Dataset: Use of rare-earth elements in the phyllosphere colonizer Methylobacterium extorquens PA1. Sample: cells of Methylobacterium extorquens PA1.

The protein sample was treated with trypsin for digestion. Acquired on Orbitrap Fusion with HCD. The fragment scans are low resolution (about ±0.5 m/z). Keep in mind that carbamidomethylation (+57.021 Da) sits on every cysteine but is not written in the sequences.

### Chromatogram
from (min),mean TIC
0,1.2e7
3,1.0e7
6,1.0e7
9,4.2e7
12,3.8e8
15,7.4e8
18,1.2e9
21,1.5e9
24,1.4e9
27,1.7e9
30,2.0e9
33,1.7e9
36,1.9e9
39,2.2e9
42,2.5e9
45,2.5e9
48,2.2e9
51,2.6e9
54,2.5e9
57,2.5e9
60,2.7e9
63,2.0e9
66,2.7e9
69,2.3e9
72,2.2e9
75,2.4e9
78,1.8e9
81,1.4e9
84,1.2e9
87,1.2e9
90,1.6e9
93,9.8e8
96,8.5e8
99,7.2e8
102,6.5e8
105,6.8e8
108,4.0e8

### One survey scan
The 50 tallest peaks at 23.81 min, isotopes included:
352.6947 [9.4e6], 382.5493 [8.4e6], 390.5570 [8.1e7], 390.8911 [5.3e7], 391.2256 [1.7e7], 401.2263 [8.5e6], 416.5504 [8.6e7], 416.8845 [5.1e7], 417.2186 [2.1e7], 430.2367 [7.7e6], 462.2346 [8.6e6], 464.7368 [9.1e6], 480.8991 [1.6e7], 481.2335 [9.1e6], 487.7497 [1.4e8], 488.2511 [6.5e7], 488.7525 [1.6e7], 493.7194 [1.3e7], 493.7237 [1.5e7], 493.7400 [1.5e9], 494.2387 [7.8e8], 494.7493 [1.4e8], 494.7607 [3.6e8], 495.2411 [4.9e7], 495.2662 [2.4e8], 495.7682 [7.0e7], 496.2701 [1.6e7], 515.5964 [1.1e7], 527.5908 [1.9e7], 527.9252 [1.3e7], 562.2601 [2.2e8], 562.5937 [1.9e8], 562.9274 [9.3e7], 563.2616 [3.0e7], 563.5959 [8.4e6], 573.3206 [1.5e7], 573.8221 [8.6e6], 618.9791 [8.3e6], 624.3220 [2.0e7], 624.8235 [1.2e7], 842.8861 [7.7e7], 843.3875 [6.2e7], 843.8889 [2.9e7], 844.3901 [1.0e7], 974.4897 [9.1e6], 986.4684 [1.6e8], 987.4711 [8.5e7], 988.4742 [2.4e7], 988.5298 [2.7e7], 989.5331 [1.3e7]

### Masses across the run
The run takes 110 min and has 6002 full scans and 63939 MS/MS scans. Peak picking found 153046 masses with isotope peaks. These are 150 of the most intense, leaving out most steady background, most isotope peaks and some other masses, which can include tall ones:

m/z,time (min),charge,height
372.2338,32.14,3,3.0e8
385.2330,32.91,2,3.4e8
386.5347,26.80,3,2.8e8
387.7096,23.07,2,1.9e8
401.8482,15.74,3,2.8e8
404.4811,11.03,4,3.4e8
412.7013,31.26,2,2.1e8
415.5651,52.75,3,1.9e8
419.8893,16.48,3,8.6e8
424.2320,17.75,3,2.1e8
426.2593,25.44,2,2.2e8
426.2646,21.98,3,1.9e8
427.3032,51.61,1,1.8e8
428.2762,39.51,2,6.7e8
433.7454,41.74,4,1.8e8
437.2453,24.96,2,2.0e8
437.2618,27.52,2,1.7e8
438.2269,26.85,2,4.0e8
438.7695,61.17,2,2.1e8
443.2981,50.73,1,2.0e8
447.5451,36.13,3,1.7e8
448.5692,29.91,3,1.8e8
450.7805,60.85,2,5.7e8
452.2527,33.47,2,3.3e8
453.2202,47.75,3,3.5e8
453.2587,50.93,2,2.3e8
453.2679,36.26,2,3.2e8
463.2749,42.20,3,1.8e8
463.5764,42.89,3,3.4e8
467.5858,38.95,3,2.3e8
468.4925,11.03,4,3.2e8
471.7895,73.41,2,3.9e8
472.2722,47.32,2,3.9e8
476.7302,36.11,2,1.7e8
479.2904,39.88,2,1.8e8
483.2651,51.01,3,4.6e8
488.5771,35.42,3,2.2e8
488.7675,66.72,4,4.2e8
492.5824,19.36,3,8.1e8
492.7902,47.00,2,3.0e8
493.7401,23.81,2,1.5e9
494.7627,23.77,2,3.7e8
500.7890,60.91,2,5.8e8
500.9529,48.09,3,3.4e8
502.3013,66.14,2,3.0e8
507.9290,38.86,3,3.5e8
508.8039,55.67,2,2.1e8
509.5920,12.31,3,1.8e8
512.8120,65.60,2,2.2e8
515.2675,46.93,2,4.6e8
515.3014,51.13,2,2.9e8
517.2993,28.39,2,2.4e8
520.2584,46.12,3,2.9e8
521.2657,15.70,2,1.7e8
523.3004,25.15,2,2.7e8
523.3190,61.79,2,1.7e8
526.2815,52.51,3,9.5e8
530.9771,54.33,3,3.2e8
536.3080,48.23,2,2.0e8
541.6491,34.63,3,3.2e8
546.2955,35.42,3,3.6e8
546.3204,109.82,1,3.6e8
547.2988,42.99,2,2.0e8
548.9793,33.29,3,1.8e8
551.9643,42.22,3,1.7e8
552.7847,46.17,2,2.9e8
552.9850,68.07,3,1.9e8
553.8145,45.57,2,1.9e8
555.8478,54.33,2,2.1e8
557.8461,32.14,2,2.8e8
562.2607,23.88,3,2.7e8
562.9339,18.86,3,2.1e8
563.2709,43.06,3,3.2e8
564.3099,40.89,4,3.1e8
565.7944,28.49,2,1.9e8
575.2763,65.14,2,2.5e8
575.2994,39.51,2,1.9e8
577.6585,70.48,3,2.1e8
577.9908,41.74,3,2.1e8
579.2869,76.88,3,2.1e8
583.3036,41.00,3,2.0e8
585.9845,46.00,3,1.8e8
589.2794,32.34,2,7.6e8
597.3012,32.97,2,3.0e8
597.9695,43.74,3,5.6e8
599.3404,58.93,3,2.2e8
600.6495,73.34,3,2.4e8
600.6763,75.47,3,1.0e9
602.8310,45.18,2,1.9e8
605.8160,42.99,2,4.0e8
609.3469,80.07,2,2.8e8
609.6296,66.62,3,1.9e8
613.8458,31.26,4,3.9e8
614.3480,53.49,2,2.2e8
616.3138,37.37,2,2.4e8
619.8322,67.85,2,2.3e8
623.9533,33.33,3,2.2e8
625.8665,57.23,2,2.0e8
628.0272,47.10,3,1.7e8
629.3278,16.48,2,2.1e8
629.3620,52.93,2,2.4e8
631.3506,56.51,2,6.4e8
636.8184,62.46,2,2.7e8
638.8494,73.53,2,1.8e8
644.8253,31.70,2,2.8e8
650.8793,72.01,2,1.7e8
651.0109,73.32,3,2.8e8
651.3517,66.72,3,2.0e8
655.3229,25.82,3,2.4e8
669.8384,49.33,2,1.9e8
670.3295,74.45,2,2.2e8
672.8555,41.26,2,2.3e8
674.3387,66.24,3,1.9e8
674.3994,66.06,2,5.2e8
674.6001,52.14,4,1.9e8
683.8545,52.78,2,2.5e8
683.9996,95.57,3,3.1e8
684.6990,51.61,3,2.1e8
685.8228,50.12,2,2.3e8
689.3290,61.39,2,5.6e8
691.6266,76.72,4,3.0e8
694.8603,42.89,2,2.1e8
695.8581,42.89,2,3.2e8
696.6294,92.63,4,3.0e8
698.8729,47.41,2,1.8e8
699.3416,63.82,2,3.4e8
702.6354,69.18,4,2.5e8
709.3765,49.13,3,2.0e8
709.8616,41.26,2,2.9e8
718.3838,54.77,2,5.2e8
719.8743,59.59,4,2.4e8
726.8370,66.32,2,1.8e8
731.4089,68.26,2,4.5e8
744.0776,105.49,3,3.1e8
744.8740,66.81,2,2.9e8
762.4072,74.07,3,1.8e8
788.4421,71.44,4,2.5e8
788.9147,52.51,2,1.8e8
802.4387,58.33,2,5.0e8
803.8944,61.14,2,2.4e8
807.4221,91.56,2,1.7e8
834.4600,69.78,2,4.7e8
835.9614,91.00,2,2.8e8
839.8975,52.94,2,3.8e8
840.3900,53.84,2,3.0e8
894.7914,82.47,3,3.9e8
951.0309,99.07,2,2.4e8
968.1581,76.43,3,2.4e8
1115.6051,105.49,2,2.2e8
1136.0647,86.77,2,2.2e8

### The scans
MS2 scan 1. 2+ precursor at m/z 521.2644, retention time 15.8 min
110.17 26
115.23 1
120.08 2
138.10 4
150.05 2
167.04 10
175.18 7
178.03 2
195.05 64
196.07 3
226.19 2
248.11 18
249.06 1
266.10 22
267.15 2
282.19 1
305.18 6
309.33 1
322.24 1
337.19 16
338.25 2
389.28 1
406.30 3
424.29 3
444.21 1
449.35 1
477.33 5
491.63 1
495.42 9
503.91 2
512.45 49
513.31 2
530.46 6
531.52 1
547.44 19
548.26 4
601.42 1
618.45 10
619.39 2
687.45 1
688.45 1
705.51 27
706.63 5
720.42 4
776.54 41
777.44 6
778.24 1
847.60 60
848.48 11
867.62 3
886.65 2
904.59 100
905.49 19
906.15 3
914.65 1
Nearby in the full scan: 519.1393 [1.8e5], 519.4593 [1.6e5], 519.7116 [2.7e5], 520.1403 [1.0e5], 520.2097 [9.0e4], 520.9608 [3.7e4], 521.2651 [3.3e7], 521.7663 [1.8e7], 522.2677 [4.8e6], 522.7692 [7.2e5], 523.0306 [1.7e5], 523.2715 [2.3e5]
Fragment matches: 175.18 is y1 +R, 547.44 is y4 +PQF, 618.45 is y5 +A, 705.51 is y6 +S, 776.54 is y7 +A, 847.60 is y8 +A, 904.59 is y9 +G, 195.05 is b2 +HG, 266.10 is b3 +A, 337.19 is b4 +A, 424.29 is b5 +S, 495.42 is b6 +A, 720.42 is b8 +PQ, 867.62 is b9 +F, 305.18 is y2-NH3, 530.46 is y4-NH3, 406.30 is b5-H2O, 477.33 is b6-H2O, 248.11 is b3-H2O or b6++, 512.45 is p-H2O++, 120.08 is immonium F, 531.52 is y4-NH3 13C, 548.26 is y4 13C, 619.39 is y5 13C, 706.63 is y6 13C, 777.44 is y7 13C, 848.48 is y8 13C, 905.49 is y9 13C
Proposed peptide: HGAASAPQFR - 99%
Source protein: Large ribosomal subunit protein uL4 (rplD, A9W4Q2, Methylorubrum extorquens)

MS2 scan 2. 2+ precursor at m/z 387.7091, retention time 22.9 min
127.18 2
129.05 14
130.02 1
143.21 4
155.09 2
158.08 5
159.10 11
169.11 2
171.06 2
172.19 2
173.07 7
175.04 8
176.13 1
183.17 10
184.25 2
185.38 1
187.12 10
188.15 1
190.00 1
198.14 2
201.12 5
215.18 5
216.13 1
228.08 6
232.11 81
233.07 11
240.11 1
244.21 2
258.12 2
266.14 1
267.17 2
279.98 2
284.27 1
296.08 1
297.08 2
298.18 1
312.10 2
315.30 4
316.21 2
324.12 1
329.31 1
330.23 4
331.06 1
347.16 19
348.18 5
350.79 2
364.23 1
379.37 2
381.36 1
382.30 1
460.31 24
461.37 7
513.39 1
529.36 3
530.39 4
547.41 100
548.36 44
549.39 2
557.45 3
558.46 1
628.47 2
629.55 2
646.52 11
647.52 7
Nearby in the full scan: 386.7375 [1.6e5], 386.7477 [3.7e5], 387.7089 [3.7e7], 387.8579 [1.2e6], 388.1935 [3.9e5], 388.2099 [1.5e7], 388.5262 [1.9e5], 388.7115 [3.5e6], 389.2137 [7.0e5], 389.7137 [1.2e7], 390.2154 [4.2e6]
Fragment matches: 175.04 is y1 +R, 232.11 is y2 +G, 347.16 is y3 +D, 460.31 is y4 +L, 547.41 is y5 +S, 646.52 is y6 +V, 129.05 is b2 +GA, 228.08 is b3 +V, 315.30 is b4 +S, 158.08 is y1-NH3, 215.18 is y2-NH3, 330.23 is y3-NH3, 529.36 is y5-H2O, 461.37 is y4 13C, 548.36 is y5 13C
Proposed peptide: GAVSLDGR - 99%
Source protein: CoA ester lyase (mclA, P71503, Methylorubrum extorquens)

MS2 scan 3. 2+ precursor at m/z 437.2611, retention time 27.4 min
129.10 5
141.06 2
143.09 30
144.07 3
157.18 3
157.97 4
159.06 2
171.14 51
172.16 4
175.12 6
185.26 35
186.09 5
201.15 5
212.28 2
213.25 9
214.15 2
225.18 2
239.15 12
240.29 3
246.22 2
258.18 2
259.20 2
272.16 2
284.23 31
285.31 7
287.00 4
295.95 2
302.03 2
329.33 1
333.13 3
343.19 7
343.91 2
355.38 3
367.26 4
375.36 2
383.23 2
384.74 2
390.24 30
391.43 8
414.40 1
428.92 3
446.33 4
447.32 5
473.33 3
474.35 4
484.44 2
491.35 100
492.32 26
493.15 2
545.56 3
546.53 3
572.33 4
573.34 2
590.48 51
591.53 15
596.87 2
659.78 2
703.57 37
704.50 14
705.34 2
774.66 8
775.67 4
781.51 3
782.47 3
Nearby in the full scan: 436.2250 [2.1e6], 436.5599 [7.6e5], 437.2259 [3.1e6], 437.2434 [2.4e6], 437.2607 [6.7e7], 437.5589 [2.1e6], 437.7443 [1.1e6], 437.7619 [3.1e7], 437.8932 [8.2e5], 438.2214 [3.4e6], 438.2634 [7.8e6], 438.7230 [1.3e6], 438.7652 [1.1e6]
Fragment matches: 175.12 is y1 +R, 333.13 is y3 +GT, 390.24 is y4 +G, 491.35 is y5 +T, 246.22 is y5++, 590.48 is y6 +V, 703.57 is y7 +L, 171.14 is b2 +VA, 284.23 is b3 +L, 383.23 is b4 +V, 157.18 is y1-H2O, 258.18 is y2-H2O, 473.33 is y5-H2O, 474.35 is y5-NH3, 572.33 is y6-H2O, 143.09 is a2, 391.43 is y4 13C, 492.32 is y5 13C, 591.53 is y6 13C, 704.50 is y7 13C
Proposed peptide: VALVTGGTR - 99%
Source protein: Acetoacetyl-CoA reductase (phbB, A0A1S1P0X8, Methylorubrum extorquens)

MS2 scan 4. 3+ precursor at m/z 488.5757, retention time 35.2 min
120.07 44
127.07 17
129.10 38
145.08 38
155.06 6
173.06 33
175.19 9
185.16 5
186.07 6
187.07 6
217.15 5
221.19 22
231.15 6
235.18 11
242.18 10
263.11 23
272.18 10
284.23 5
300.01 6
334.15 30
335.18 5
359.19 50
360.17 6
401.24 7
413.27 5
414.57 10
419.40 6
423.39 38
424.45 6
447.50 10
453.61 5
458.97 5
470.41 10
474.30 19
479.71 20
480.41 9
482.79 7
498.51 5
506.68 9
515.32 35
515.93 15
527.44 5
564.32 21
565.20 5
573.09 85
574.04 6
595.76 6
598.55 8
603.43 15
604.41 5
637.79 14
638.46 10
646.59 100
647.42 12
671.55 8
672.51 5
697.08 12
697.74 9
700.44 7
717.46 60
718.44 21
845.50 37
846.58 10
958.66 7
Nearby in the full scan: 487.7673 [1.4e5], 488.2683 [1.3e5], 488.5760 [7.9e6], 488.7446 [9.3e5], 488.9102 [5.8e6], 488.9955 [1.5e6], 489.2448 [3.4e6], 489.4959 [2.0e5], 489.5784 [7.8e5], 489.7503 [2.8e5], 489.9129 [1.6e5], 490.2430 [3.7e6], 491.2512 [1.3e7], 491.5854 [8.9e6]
Fragment matches: 175.19 is y1 +R, 272.18 is y2 +P, 474.30 is y4 +DS, 603.43 is y5 +E, 717.46 is y6 +N, 845.50 is y7 +K, 423.39 is y7++, 958.66 is y8 +L, 479.71 is y8++, 515.32 is y9++ +A, 573.09 is y10++ +D, 646.59 is y11++ +F, 697.08 is y12++ +T, 173.06 is b2 +AT, 155.06 is b2-H2O, 145.08 is a2, 359.19 is y3 or y6++, 482.79 is p-H2O+++, 120.07 is immonium F, 604.41 is y5 13C, 718.44 is y6 13C, 846.58 is y7 13C
Proposed peptide: ATFDALKNEDSPR - 99%
Source protein: Small ribosomal subunit protein uS5 (rpsE, A9W4S3, Methylorubrum extorquens)

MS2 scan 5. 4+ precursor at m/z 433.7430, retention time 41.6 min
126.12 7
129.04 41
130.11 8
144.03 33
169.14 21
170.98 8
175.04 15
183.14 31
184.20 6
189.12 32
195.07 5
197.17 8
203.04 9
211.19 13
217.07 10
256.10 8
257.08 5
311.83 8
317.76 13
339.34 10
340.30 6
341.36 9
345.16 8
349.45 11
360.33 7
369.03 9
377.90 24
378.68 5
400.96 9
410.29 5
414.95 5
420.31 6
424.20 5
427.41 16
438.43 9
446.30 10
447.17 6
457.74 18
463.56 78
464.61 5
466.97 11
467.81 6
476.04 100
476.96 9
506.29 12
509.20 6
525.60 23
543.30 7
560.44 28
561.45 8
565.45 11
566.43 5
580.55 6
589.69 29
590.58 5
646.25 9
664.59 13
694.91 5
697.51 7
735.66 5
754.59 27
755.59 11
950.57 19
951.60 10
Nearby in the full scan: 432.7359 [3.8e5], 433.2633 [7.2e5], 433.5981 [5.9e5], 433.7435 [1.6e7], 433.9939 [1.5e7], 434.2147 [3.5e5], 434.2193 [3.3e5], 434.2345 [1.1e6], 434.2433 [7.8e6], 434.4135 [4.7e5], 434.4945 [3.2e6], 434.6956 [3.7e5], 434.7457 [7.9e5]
Fragment matches: 175.04 is y1 +R, 446.30 is y4 +TLG, 560.44 is y5 +N, 697.51 is y6 +H, 349.45 is y6++, 754.59 is y7 +G, 377.90 is y7++, 427.41 is y8++ +V, 950.57 is y9 +P, 476.04 is y9++, 317.76 is y9+++, 525.60 is y10++ +V, 589.69 is y11++ +K, 646.25 is y12++ +I, 506.29 is y15+++ +GAP, 217.07 is b2 +DT, 543.30 is y5-NH3, 466.97 is y9-H2O++, 256.10 is b3-H2O, 424.20 is b5-H2O, 189.12 is a2, 463.56 is y13+++ or b14+++, 561.45 is y5 13C, 755.59 is y7 13C, 951.60 is y9 13C
Proposed peptide: DTGAPIKVPVGHNTLGR - 99%
Source protein: ATP synthase subunit beta (atpD, A0A1S1P256, Methylorubrum extorquens)

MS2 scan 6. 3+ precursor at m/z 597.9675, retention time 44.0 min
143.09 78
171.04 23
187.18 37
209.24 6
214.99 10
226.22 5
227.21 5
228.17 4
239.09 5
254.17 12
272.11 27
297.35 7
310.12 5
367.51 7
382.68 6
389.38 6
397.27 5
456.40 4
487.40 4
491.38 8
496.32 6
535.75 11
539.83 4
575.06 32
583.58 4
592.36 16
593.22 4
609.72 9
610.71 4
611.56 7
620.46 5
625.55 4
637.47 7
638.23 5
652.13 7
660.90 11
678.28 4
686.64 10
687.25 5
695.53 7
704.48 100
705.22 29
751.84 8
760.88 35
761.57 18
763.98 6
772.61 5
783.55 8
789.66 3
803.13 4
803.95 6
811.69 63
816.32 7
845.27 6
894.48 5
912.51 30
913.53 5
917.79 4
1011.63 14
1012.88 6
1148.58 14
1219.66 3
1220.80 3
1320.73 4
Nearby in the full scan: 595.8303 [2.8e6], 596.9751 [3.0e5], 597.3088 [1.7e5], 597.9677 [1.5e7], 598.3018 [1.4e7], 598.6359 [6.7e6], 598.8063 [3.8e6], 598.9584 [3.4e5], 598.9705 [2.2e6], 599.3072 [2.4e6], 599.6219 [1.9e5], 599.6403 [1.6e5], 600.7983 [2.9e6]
Fragment matches: 491.38 is y4, 620.46 is y5 +E, 783.55 is y6 +Y, 912.51 is y7 +E, 1011.63 is y8 +V, 1148.58 is y9 +H, 575.06 is y9++, 1219.66 is y10 +A, 1320.73 is y11 +T, 660.90 is y11++, 704.48 is y12++ +S, 760.88 is y13++ +I, 811.69 is y14++ +T, 171.04 is b2 +GI, 272.11 is b3 +T, 894.48 is y7-H2O, 254.17 is b3-H2O, 143.09 is a2, 535.75 is y14-H2O+++ or y14-NH3+++, 592.36 is p-H2O+++, 913.53 is y7 13C
Proposed peptide: GITISTAHVEYETTNR - 99%
Source protein: Elongation factor Tu (tuf, A0AAX3WDS1, Methylorubrum extorquens)

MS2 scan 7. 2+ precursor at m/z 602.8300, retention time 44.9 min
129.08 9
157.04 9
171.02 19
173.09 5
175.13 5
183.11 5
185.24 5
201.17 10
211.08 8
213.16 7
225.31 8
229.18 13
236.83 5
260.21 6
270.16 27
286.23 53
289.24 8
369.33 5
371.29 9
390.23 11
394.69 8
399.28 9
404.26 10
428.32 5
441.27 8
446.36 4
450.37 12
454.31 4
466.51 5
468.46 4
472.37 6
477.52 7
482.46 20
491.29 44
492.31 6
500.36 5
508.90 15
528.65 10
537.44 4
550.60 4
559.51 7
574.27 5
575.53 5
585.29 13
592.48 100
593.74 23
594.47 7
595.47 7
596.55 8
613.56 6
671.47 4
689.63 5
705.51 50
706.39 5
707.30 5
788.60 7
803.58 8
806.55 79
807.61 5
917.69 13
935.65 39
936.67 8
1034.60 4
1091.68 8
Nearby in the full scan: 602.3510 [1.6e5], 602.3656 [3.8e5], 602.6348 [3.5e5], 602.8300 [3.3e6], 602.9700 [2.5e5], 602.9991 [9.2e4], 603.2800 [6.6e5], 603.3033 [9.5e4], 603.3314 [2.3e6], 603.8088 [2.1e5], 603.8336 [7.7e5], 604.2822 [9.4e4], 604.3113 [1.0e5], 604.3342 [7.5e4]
Fragment matches: 175.13 is y1 +R, 289.24 is y2 +N, 390.23 is y3 +T, 491.29 is y4 +T, 592.48 is y5 +T, 705.51 is y6 +L, 806.55 is y7 +T, 935.65 is y8 +E, 468.46 is y8++, 1034.60 is y9 +V, 1091.68 is y10 +G, 171.02 is b2 +LG, 270.16 is b3 +V, 399.28 is b4 +E, 500.36 is b5 +T, 613.56 is b6 +L, 157.04 is y1-H2O, 574.27 is y5-H2O, 788.60 is y7-H2O, 508.90 is y9-H2O++, 482.46 is b5-H2O, 595.47 is b6-H2O, 371.29 is a4, 472.37 is a5, 593.74 is p-H2O++, 492.31 is y4 13C, 706.39 is y6 13C, 807.61 is y7 13C, 936.67 is y8 13C
Proposed peptide: LGVETLTTTNR - 99%
Source protein: S-adenosylmethionine synthase (metK, A9W731, Methylorubrum extorquens)

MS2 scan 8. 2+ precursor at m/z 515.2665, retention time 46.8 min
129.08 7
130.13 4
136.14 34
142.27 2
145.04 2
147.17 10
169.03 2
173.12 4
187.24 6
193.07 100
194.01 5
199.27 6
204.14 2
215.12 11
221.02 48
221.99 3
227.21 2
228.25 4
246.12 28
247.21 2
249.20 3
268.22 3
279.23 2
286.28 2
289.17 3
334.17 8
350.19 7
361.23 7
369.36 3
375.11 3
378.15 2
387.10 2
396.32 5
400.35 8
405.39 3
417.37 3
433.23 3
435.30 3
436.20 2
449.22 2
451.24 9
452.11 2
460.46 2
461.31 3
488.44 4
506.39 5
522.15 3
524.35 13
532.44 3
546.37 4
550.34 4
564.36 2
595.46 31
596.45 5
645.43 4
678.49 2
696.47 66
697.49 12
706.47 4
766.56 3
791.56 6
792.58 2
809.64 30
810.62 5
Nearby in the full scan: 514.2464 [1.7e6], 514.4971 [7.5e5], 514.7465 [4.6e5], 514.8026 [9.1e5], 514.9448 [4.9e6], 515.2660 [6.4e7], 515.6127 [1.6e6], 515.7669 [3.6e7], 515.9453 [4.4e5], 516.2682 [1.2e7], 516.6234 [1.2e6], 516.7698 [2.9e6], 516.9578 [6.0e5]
Fragment matches: 147.17 is y1 +K, 246.12 is y2 +V, 361.23 is y3 +D, 524.35 is y4 +Y, 595.46 is y5 +A, 696.47 is y6 +T, 809.64 is y7 +L, 221.02 is b2 +GY, 334.17 is b3 +L, 435.30 is b4 +T, 129.08 is y1-H2O, 228.25 is y2-H2O, 791.56 is y7-H2O, 417.37 is b4-H2O, 488.44 is b5-H2O, 193.07 is a2, 136.14 is immonium Y, 596.45 is y5 13C, 697.49 is y6 13C, 810.62 is y7 13C
Proposed peptide: GYLTAYDVK - 99%
Source protein: Methanol dehydrogenase, alpha subunit (mxaF, A0A1P8QPB7, Methylorubrum extorquens)

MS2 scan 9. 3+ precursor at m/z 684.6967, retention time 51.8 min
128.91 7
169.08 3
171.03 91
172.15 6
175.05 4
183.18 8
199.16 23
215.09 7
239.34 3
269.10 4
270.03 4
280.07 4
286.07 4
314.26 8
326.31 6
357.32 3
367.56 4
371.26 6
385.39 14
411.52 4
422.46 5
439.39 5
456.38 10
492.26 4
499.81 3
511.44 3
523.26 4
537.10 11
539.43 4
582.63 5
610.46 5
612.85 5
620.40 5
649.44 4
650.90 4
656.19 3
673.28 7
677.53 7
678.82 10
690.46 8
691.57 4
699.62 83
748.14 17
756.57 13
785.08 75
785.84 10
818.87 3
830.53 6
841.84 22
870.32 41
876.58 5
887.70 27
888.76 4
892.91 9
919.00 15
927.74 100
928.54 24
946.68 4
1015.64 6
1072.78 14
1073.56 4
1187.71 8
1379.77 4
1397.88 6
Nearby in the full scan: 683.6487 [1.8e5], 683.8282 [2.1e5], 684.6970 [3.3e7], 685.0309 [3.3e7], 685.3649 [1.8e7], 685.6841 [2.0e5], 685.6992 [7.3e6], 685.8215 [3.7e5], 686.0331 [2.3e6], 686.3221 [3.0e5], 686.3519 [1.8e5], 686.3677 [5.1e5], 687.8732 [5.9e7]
Fragment matches: 175.05 is y1 +R, 492.26 is y4 +STE, 620.40 is y5 +Q, 830.53 is y7 +PI, 887.70 is y8 +G, 1015.64 is y9 +K, 1072.78 is y10 +G, 537.10 is y10++, 1187.71 is y11 +D, 650.90 is y12++ +I, 1397.88 is y13 +P, 699.62 is y13++, 756.57 is y14++ +N, 785.08 is y15++ +G, 841.84 is y16++ +L, 870.32 is y17++ +G, 927.74 is y18++ +D, 199.16 is b2 +VV, 314.26 is b3 +D, 371.26 is b4 +G, 171.03 is a2, 456.38 is a5, 678.82 is p-H2O+++, 888.76 is y8 13C
Proposed peptide: VVDGLGNPIDGKGPIQSTER - 99%
Source protein: ATP synthase subunit alpha (atpA, A9W2R3, Methylorubrum extorquens)

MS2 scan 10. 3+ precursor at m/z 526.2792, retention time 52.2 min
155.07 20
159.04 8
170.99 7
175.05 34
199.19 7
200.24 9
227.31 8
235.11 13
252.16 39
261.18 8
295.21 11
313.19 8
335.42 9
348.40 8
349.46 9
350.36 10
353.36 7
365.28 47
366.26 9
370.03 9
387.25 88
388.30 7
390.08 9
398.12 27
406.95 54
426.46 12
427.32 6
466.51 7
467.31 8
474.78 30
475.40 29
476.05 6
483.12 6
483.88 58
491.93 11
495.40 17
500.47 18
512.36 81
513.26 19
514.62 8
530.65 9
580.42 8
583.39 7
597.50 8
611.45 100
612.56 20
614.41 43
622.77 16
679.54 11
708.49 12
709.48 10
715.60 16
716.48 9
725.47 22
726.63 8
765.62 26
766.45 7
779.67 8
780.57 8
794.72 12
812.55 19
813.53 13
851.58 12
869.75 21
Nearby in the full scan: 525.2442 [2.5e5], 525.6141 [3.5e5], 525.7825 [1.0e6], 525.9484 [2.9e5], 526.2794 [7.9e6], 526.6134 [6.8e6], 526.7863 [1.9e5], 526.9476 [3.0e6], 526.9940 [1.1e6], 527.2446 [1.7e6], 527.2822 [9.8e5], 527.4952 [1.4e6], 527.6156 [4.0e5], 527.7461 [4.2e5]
Fragment matches: 175.05 is y1 +R, 387.25 is y3 +PD, 500.47 is y4 +I, 614.41 is y5 +N, 715.60 is y6 +T, 812.55 is y7 +P, 406.95 is y7++, 869.75 is y8 +G, 483.88 is y9++ +P, 252.16 is b2 +NH, 365.28 is b3 +L, 512.36 is b4 +F, 611.45 is b5 +V, 708.49 is b6 +P, 765.62 is b7 +G, 235.11 is b2-NH3, 495.40 is b4-NH3, 583.39 is a5, 366.26 is b3 13C, 388.30 is y3 13C, 513.26 is b4 13C, 612.56 is b5 13C, 716.48 is y6 13C, 766.45 is b7 13C, 813.53 is y7 13C
Proposed peptide: NHLFVPGPTNIPDR - 99%
Source protein: Serine--glyoxylate aminotransferase (KEC54_10185, A0AAX3WMZ9, Methylorubrum extorquens)

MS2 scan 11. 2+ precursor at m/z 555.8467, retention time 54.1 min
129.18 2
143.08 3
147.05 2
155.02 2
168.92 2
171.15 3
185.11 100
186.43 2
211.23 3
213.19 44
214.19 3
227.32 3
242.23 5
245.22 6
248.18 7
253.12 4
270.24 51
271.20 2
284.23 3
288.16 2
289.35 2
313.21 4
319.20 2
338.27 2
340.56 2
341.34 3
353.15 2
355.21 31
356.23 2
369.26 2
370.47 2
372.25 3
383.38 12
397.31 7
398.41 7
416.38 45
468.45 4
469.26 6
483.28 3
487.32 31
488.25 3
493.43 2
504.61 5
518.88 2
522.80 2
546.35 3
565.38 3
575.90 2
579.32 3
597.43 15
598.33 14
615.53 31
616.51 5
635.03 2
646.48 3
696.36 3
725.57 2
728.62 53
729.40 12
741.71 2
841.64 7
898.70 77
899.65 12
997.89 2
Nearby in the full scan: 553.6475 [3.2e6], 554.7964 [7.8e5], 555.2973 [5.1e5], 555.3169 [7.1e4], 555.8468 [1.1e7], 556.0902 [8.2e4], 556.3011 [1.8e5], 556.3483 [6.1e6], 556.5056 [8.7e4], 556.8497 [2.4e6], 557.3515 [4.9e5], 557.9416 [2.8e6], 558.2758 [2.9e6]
Fragment matches: 147.05 is y1 +K, 248.18 is y2 +T, 319.20 is y3 +A, 416.38 is y4 +P, 487.32 is y5 +A, 615.53 is y6 +Q, 728.62 is y7 +I, 841.64 is y8 +L, 898.70 is y9 +G, 213.19 is b2 +LV, 270.24 is b3 +G, 383.38 is b4 +L, 129.18 is y1-H2O, 597.43 is y6-H2O, 185.11 is a2, 242.23 is a3, 468.45 is a5, 488.25 is y5 13C, 616.51 is y6 13C, 899.65 is y9 13C
Proposed peptide: LVGLIQAPATK - 99%
Source protein: Large ribosomal subunit protein uL10 (rplJ, A9W8N6, Methylorubrum extorquens)

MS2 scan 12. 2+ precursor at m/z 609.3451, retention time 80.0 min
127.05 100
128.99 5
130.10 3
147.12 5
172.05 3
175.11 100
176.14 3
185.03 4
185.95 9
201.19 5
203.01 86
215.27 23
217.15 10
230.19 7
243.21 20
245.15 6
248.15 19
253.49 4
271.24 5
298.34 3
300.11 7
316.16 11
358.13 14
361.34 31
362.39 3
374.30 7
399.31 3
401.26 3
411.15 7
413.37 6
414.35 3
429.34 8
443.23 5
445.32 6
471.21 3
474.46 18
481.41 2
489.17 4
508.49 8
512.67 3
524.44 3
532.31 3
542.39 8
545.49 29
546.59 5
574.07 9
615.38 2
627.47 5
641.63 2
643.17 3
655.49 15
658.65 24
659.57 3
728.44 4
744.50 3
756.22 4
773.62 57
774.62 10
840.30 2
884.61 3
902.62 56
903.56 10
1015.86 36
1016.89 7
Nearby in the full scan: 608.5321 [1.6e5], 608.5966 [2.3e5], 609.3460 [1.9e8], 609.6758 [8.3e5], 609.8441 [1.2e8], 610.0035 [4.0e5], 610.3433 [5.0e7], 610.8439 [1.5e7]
Fragment matches: 147.12 is y1 +K, 248.15 is y2 +T, 361.34 is y3 +L, 474.46 is y4 +I, 545.49 is y5 +A, 658.65 is y6 +I, 773.62 is y7 +D, 902.62 is y8 +E, 1015.86 is y9 +L, 508.49 is y9++, 574.07 is y10++ +M, 203.01 is b2 +AM, 316.16 is b3 +L, 445.32 is b4 +E, 744.50 is b7 +DIA, 230.19 is y2-H2O, 641.63 is y6-NH3, 884.61 is y8-H2O, 298.34 is b3-H2O, 542.39 is b5-H2O, 655.49 is b6-H2O, 175.11 is a2, 532.31 is a5, 362.39 is y3 13C, 546.59 is y5 13C, 659.57 is y6 13C, 774.62 is y7 13C, 903.56 is y8 13C, 1016.89 is y9 13C
Proposed peptide: AMLEDIAILTK - 99%
Source protein: Chaperonin GroEL (groEL, A0A1S1NYT7, Methylorubrum extorquens)

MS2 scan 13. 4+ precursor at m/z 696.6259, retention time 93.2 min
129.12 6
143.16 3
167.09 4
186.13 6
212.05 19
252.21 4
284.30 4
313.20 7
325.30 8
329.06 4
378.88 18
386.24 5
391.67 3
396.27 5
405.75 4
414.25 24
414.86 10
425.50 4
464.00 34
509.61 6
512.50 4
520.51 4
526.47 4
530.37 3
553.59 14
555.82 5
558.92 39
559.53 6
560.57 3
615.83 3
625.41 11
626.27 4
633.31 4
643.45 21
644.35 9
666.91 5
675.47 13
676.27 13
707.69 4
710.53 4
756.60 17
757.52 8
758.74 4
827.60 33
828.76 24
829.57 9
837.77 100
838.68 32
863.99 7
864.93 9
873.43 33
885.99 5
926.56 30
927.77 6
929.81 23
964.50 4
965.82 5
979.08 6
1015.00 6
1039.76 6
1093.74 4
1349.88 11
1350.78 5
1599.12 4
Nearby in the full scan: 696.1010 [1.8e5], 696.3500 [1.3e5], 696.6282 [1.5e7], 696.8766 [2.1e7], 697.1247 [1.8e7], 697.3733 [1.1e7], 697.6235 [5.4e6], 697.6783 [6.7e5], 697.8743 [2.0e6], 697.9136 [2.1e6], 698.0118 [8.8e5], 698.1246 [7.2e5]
Fragment matches: 964.50 is y8, 1349.88 is y11 +PCK, 675.47 is y11++, 526.47 is y13+++ +NL, 837.77 is y14++ +P, 558.92 is y14+++, 873.43 is y15++ +A, 929.81 is y16++ +I, 979.08 is y17++ +V, 1015.00 is y18++ +A, 530.37 is b5, 643.45 is b6 +L, 756.60 is b7 +L, 378.88 is b7++, 827.60 is b8 +A, 414.25 is b8++, 926.56 is b9 +V, 464.00 is b9++, 1039.76 is b10 +I, 325.30 is b3-NH3, 512.50 is b5-H2O, 625.41 is b6-H2O, 167.09 is a2, 626.27 is b6-H2O 13C, 644.35 is b6 13C, 757.52 is b7 13C, 1350.78 is y11 13C
Proposed peptide: HGFTSLLAVIAPNLPCKPNTLMFNK - 90%
Source protein: 5,6,7,8-tetrahydromethanopterin hydro-lyase (Mchl_2169, B7KXE2, Methylorubrum extorquens)

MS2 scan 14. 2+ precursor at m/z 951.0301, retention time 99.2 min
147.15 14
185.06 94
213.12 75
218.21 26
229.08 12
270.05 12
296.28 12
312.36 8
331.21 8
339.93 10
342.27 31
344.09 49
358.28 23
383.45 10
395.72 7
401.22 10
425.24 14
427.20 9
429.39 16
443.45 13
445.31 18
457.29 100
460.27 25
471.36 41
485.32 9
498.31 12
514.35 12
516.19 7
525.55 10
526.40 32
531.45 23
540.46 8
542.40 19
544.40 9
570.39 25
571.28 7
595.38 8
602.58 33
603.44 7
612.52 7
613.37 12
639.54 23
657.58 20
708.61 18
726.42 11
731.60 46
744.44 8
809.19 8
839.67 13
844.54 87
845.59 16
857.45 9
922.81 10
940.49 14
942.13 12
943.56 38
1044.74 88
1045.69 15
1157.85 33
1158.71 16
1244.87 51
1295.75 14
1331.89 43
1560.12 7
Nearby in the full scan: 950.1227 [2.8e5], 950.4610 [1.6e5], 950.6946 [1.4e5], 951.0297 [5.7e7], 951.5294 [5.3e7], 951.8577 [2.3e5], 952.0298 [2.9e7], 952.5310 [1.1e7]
Fragment matches: 147.15 is y1 +K, 218.21 is y2 +A, 331.21 is y3 +L, 460.27 is y4 +E, 531.45 is y5 +A, 602.58 is y6 +A, 731.60 is y7 +E, 844.54 is y8 +L, 943.56 is y9 +V, 1044.74 is y10 +T, 1157.85 is y11 +L, 1244.87 is y12 +S, 1331.89 is y13 +S, 1560.12 is y15 +DL, 213.12 is b2 +IV, 342.27 is b3 +E, 457.29 is b4 +D, 570.39 is b5 +L, 657.58 is b6 +S, 744.44 is b7 +S, 857.45 is b8 +L, 443.45 is y4-NH3, 639.54 is b6-H2O, 726.42 is b7-H2O, 839.67 is b8-H2O, 940.49 is b9-H2O, 185.06 is a2, 429.39 is a4, 542.40 is a5, 942.13 is p-H2O++, 571.28 is b5 13C, 603.44 is y6 13C, 845.59 is y8 13C, 1045.69 is y10 13C, 1158.71 is y11 13C
Proposed peptide: IVEDLSSLTVLEAAELAK - 99%
Source protein: Large ribosomal subunit protein bL12 (rplL, A9W8N7, Methylorubrum extorquens)

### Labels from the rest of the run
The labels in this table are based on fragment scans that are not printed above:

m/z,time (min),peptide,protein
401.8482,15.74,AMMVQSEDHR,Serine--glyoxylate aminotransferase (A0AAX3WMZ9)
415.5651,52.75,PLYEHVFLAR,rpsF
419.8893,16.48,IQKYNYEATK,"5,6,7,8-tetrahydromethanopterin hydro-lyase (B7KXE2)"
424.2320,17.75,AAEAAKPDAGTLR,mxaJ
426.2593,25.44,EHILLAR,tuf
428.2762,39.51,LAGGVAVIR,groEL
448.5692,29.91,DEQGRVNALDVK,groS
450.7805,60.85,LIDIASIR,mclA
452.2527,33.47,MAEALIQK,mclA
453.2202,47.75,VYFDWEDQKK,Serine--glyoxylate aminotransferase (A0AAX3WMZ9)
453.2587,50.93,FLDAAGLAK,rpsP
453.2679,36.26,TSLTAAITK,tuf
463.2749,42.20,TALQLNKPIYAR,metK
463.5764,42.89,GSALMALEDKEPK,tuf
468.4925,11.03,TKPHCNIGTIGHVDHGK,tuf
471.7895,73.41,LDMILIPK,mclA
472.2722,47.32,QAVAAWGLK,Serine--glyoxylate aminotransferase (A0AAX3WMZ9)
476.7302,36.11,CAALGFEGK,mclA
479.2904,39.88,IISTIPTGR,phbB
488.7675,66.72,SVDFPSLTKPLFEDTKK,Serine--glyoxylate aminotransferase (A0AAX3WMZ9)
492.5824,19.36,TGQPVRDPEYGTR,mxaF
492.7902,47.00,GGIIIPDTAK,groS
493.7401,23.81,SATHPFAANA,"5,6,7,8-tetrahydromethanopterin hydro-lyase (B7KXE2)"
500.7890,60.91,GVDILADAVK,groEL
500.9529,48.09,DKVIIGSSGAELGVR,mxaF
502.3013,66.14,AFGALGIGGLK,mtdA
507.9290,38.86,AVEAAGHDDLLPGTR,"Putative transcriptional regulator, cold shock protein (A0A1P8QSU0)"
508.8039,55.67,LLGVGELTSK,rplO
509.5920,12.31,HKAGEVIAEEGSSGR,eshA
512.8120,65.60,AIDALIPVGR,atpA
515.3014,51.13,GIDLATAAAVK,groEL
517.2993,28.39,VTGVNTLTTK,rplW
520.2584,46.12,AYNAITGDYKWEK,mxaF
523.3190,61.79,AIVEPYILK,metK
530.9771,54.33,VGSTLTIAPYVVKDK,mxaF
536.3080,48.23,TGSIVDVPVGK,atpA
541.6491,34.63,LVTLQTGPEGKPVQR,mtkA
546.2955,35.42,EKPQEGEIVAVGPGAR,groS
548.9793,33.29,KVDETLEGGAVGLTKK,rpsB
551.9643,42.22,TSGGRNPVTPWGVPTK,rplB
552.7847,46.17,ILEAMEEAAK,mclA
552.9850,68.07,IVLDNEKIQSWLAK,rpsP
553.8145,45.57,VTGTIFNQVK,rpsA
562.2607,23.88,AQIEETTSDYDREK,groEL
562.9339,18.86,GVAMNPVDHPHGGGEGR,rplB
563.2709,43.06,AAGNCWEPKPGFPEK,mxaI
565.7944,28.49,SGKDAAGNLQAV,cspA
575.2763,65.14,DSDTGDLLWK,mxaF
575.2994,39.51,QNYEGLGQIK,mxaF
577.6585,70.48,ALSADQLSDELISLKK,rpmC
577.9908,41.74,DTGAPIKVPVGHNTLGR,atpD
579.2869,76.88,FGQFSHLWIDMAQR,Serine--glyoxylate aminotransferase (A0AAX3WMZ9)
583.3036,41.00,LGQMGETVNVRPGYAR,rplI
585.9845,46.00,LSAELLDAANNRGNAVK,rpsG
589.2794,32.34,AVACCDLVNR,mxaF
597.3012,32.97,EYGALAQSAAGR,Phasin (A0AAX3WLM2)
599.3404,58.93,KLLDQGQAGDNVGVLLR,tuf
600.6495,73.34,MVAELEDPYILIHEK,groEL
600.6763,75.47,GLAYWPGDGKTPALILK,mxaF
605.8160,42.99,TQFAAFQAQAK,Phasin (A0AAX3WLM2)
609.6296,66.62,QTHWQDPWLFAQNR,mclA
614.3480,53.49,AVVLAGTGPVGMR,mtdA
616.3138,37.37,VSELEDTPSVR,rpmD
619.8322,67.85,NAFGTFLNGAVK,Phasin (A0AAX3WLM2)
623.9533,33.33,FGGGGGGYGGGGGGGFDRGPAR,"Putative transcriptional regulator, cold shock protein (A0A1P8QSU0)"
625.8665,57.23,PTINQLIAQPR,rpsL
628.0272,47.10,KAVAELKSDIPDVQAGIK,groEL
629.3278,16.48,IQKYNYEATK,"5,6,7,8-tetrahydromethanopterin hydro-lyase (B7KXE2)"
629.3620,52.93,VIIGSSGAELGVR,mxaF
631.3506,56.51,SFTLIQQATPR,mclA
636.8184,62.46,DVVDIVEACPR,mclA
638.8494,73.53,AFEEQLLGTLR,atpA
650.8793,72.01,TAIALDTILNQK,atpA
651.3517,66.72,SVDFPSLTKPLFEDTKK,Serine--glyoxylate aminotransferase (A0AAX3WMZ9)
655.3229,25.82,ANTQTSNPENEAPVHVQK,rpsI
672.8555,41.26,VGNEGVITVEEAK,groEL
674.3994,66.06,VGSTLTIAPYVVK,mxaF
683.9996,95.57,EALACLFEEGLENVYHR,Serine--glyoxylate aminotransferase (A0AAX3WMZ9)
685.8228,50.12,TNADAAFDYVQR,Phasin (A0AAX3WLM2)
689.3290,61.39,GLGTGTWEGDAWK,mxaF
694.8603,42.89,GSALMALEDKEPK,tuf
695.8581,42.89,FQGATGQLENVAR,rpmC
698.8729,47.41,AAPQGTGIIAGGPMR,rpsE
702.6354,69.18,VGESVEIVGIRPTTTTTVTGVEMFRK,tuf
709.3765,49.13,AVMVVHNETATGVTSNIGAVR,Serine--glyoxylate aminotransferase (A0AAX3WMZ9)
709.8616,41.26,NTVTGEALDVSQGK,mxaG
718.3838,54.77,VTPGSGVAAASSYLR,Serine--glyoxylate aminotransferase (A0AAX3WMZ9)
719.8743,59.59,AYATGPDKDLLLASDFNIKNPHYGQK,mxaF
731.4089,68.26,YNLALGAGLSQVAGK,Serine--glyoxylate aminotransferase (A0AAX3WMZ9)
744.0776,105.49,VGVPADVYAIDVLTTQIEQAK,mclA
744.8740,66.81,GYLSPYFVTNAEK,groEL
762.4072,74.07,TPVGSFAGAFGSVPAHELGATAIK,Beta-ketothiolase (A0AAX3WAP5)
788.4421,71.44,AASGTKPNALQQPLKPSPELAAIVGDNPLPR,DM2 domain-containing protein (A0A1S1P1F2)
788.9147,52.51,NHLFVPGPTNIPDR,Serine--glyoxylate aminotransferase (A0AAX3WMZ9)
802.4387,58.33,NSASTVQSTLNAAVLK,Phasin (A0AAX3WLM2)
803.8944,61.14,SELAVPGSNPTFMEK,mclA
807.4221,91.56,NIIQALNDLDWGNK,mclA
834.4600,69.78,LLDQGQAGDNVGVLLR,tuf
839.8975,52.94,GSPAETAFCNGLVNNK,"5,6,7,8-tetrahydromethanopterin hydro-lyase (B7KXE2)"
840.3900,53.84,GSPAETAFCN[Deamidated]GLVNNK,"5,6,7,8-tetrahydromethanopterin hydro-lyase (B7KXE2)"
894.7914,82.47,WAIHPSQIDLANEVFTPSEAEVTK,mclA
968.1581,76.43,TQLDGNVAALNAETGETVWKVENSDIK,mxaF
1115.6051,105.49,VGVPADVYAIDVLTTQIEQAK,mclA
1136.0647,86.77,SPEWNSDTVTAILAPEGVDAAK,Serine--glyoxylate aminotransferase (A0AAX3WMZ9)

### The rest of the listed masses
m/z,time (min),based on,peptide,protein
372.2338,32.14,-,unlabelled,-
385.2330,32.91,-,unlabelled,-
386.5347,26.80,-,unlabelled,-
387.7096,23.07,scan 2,GAVSLDGR,mclA
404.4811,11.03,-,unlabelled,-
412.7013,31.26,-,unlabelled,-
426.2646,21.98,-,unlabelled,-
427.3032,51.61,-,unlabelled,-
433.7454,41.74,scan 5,DTGAPIKVPVGHNTLGR,atpD
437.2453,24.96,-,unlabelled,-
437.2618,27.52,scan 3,VALVTGGTR,phbB
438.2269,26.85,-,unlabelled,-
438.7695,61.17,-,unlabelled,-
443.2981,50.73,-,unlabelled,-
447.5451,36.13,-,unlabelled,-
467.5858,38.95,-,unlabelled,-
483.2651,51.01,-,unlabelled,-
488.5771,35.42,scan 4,ATFDALKNEDSPR,rpsE
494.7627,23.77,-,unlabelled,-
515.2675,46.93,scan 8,GYLTAYDVK,mxaF
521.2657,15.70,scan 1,HGAASAPQFR,rplD
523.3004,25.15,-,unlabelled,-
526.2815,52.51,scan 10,NHLFVPGPTNIPDR,Serine--glyoxylate aminotransferase (A0AAX3WMZ9)
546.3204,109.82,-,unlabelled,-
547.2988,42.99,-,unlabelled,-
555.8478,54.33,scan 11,LVGLIQAPATK,rplJ
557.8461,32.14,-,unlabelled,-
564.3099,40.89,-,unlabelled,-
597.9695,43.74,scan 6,GITISTAHVEYETTNR,tuf
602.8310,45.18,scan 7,LGVETLTTTNR,metK
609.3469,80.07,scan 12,AMLEDIAILTK,groEL
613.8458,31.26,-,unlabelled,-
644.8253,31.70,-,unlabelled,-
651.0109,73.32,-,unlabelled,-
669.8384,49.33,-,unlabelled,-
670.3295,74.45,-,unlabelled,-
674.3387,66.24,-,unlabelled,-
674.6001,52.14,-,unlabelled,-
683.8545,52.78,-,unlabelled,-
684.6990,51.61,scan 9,VVDGLGNPIDGKGPIQSTER,atpA
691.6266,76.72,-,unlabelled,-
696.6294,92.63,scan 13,HGFTSLLAVIAPNLPCKPNTLMFNK,"5,6,7,8-tetrahydromethanopterin hydro-lyase (B7KXE2)"
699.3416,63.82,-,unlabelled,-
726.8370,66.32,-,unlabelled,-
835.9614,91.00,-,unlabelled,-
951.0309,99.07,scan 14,IVEDLSSLTVLEAAELAK,rplL

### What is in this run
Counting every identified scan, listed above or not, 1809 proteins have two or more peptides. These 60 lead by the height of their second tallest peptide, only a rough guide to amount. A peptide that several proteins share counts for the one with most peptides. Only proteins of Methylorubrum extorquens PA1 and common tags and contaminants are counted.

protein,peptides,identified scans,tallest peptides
"Methanol dehydrogenase, alpha subunit (mxaF, A0A1P8QPB7, Methylorubrum extorquens)",71,322,1.0e9 8.1e8 7.6e8
"Chaperonin GroEL (groEL, A0A1S1NYT7, Methylorubrum extorquens)",70,360,6.7e8 5.8e8 5.3e8
"CoA ester lyase (mclA, P71503, Methylorubrum extorquens)",39,225,6.4e8 5.7e8 3.9e8
"Serine--glyoxylate aminotransferase (KEC54_10185, A0AAX3WMZ9, Methylorubrum extorquens)",39,279,9.5e8 5.2e8 4.5e8
"Elongation factor Tu (tuf, A0AAX3WDS1, Methylorubrum extorquens)",32,171,5.6e8 4.7e8 3.4e8
"Phasin (KEC54_12575, A0AAX3WLM2, Methylorubrum extorquens)",14,57,5.0e8 4.0e8 3.8e8
"5,6,7,8-tetrahydromethanopterin hydro-lyase (Mchl_2169, B7KXE2, Methylorubrum extorquens)",15,164,1.5e9 3.8e8 3.0e8
"Co-chaperonin GroES (groS, A0A2N9AI53, Methylorubrum extorquens)",19,46,3.6e8 3.0e8 1.8e8
"Putative transcriptional regulator, cold shock protein (TK0001_2794, A0A1P8QSU0, Methylorubrum extorquens)",34,133,3.5e8 2.2e8 1.6e8
"Methylenetetrahydrofolate dehydrogenase (mtdA, A0A1P8QVR4, Methylorubrum extorquens)",20,106,3.0e8 2.2e8 1.1e8
"ATP synthase subunit alpha (atpA, A9W2R3, Methylorubrum extorquens)",47,159,2.2e8 2.1e8 2.0e8
"Large ribosomal subunit protein uL29 (rpmC, A0A1S1P9L8, Methylorubrum extorquens)",6,12,3.2e8 2.1e8 2.7e7
"ATP synthase subunit beta (atpD, A0A1S1P256, Methylorubrum extorquens)",39,146,2.1e8 1.9e8 1.7e8
"Small ribosomal subunit protein uS9 (rpsI, A9W606, Methylorubrum extorquens)",13,34,2.4e8 1.9e8 1.7e8
"Small ribosomal subunit protein bS16 (rpsP, A9W0G1, Methylorubrum extorquens)",10,24,2.3e8 1.9e8 1.4e8
"S-adenosylmethionine synthase (metK, A9W731, Methylorubrum extorquens)",34,78,1.9e8 1.8e8 1.7e8
"Small ribosomal subunit protein uS5 (rpsE, A9W4S3, Methylorubrum extorquens)",14,34,2.2e8 1.8e8 1.5e8
"Small ribosomal subunit protein uS7 (rpsG, A9W4P7, Methylorubrum extorquens)",14,32,2.4e8 1.8e8 1.3e8
"Large ribosomal subunit protein uL2 (rplB, A9W4Q4, Methylorubrum extorquens)",25,84,2.1e8 1.7e8 1.1e8
"Acetoacetyl-CoA reductase (phbB, A0A1S1P0X8, Methylorubrum extorquens)",20,45,1.8e8 1.7e8 1.2e8
"Cyclic nucleotide-binding domain-containing protein (eshA, A0A1P8QJB3, Methylorubrum extorquens)",46,132,1.8e8 1.6e8 1.5e8
"Small ribosomal subunit protein uS4 (rpsD, A9W966, Methylorubrum extorquens)",27,48,2.1e8 1.6e8 1.5e8
"Large ribosomal subunit protein uL4 (rplD, A9W4Q2, Methylorubrum extorquens)",18,43,1.7e8 1.6e8 1.0e8
"Large ribosomal subunit protein uL15 (rplO, A9W4S1, Methylorubrum extorquens)",14,66,2.1e8 1.5e8 1.0e8
"Small ribosomal subunit protein uS8 (rpsH, A0A1S1PAI5, Methylorubrum extorquens)",18,39,1.5e8 1.5e8 1.3e8
"Large ribosomal subunit protein uL10 (rplJ, A9W8N6, Methylorubrum extorquens)",17,39,2.1e8 1.5e8 1.1e8
"Small ribosomal subunit protein uS13 (rpsM, A9W4R8, Methylorubrum extorquens)",15,30,1.6e8 1.5e8 7.8e7
"Cold-shock protein (cspA, A0A1S1P6F4, Methylorubrum extorquens)",8,29,1.9e8 1.5e8 9.6e7
"DM2 domain-containing protein (BK022_22630, A0A1S1P1F2, Methylorubrum extorquens)",8,24,2.5e8 1.5e8 4.9e7
"Large ribosomal subunit protein uL30 (rpmD, A9W4S2, Methylorubrum extorquens)",6,12,2.4e8 1.5e8 1.6e7
"30S ribosomal protein S1 (rpsA, A0A1S1P200, Methylorubrum extorquens)",50,150,1.9e8 1.4e8 8.7e7
"Serine hydroxymethyltransferase (glyA, A9VYW6, Methylorubrum extorquens)",36,112,1.6e8 1.4e8 1.2e8
"Methanol oxidation protein MxaJ (mxaJ, A0A2N9AKP6, Methylorubrum extorquens)",29,95,2.1e8 1.4e8 1.0e8
"Methanol dehydrogenase [cytochrome c] subunit 2 (mxaI, A0A2N9AL61, Methylorubrum extorquens)",13,57,3.2e8 1.4e8 1.1e8
"Large ribosomal subunit protein bL9 (rplI, A9W8G1, Methylorubrum extorquens)",15,54,2.0e8 1.4e8 1.4e8
"Large ribosomal subunit protein uL6 (rplF, A9W4S5, Methylorubrum extorquens)",17,47,1.9e8 1.4e8 9.3e7
"Large ribosomal subunit protein uL23 (rplW, A9W4Q3, Methylorubrum extorquens)",4,13,2.4e8 1.4e8 8.6e7
"Small ribosomal subunit protein uS2 (rpsB, A9W4G3, Methylorubrum extorquens)",35,94,1.8e8 1.3e8 9.3e7
"Small ribosomal subunit protein uS3 (rpsC, A0A1S1P4Z3, Methylorubrum extorquens)",23,58,1.7e8 1.3e8 1.2e8
"Large ribosomal subunit protein uL5 (rplE, A0A1S1P4W9, Methylorubrum extorquens)",18,53,1.6e8 1.3e8 1.2e8
"Glycerate dehydrogenase (hprA, A0A1S1P8W2, Methylorubrum extorquens)",21,41,1.6e8 1.3e8 9.4e7
"Small ribosomal subunit protein uS17 (rpsQ, A9W4R0, Methylorubrum extorquens)",10,28,1.7e8 1.3e8 1.2e8
"Succinate--CoA ligase [ADP-forming] subunit beta (mtkA, A0A1S1P402, Methylorubrum extorquens)",34,96,3.2e8 1.2e8 9.5e7
"Small ribosomal subunit protein bS6 (rpsF, A9W8G4, Methylorubrum extorquens)",17,57,1.9e8 1.2e8 6.9e7
"Large ribosomal subunit protein uL24 (rplX, A9W4S9, Methylorubrum extorquens)",10,36,1.5e8 1.2e8 1.1e8
"Elongation factor G (fusA, A9W4P8, Methylorubrum extorquens)",71,156,1.1e8 1.1e8 9.3e7
"Trigger factor (tig, A9W5F4, Methylorubrum extorquens)",51,136,1.3e8 1.1e8 6.6e7
"Formate--tetrahydrofolate ligase (fhs, A9VZT0, Methylorubrum extorquens)",42,99,1.2e8 1.1e8 1.0e8
"Beta-ketothiolase (KEC54_19050, A0AAX3WAP5, Methylorubrum extorquens)",27,87,1.8e8 1.1e8 1.0e8
"Putative aliphatic sulfonates-binding protein (KEC54_01430, A0AAX3WFX3, Methylorubrum extorquens)",32,64,1.3e8 1.1e8 1.1e8
"Large ribosomal subunit protein uL1 (rplA, A9W8M1, Methylorubrum extorquens)",22,57,1.5e8 1.1e8 7.8e7
"Large ribosomal subunit protein bL17 (rplQ, A9W4R4, Methylorubrum extorquens)",16,38,1.3e8 1.1e8 1.0e8
"Small ribosomal subunit protein bS20 (rpsT, A9W9L9, Methylorubrum extorquens)",3,11,2.7e8 1.1e8 2.6e6
"Elongation factor Ts (tsf, A9W4G4, Methylorubrum extorquens)",25,88,1.3e8 1.0e8 9.2e7
"Large ribosomal subunit protein bL25 (rplY, A9W5L4, Methylorubrum extorquens)",15,38,1.2e8 1.0e8 5.7e7
"Large ribosomal subunit protein bL28 (rpmB, A9W6T5, Methylorubrum extorquens)",13,29,1.2e8 1.0e8 8.1e7
"Large ribosomal subunit protein bL27 (rpmA, A9VYM7, Methylorubrum extorquens)",10,22,1.4e8 1.0e8 4.3e7
"Electron transfer flavoprotein subunit beta (etfB, A0A2N9AUN4, Methylorubrum extorquens)",20,45,1.3e8 9.9e7 9.1e7
"Small ribosomal subunit protein uS14 (rpsN, A9W4S7, Methylorubrum extorquens)",8,15,1.1e8 9.7e7 4.1e7
"Small ribosomal subunit protein uS12 (rpsL, A9W4P6, Methylorubrum extorquens)",6,15,2.0e8 9.6e7 1.8e7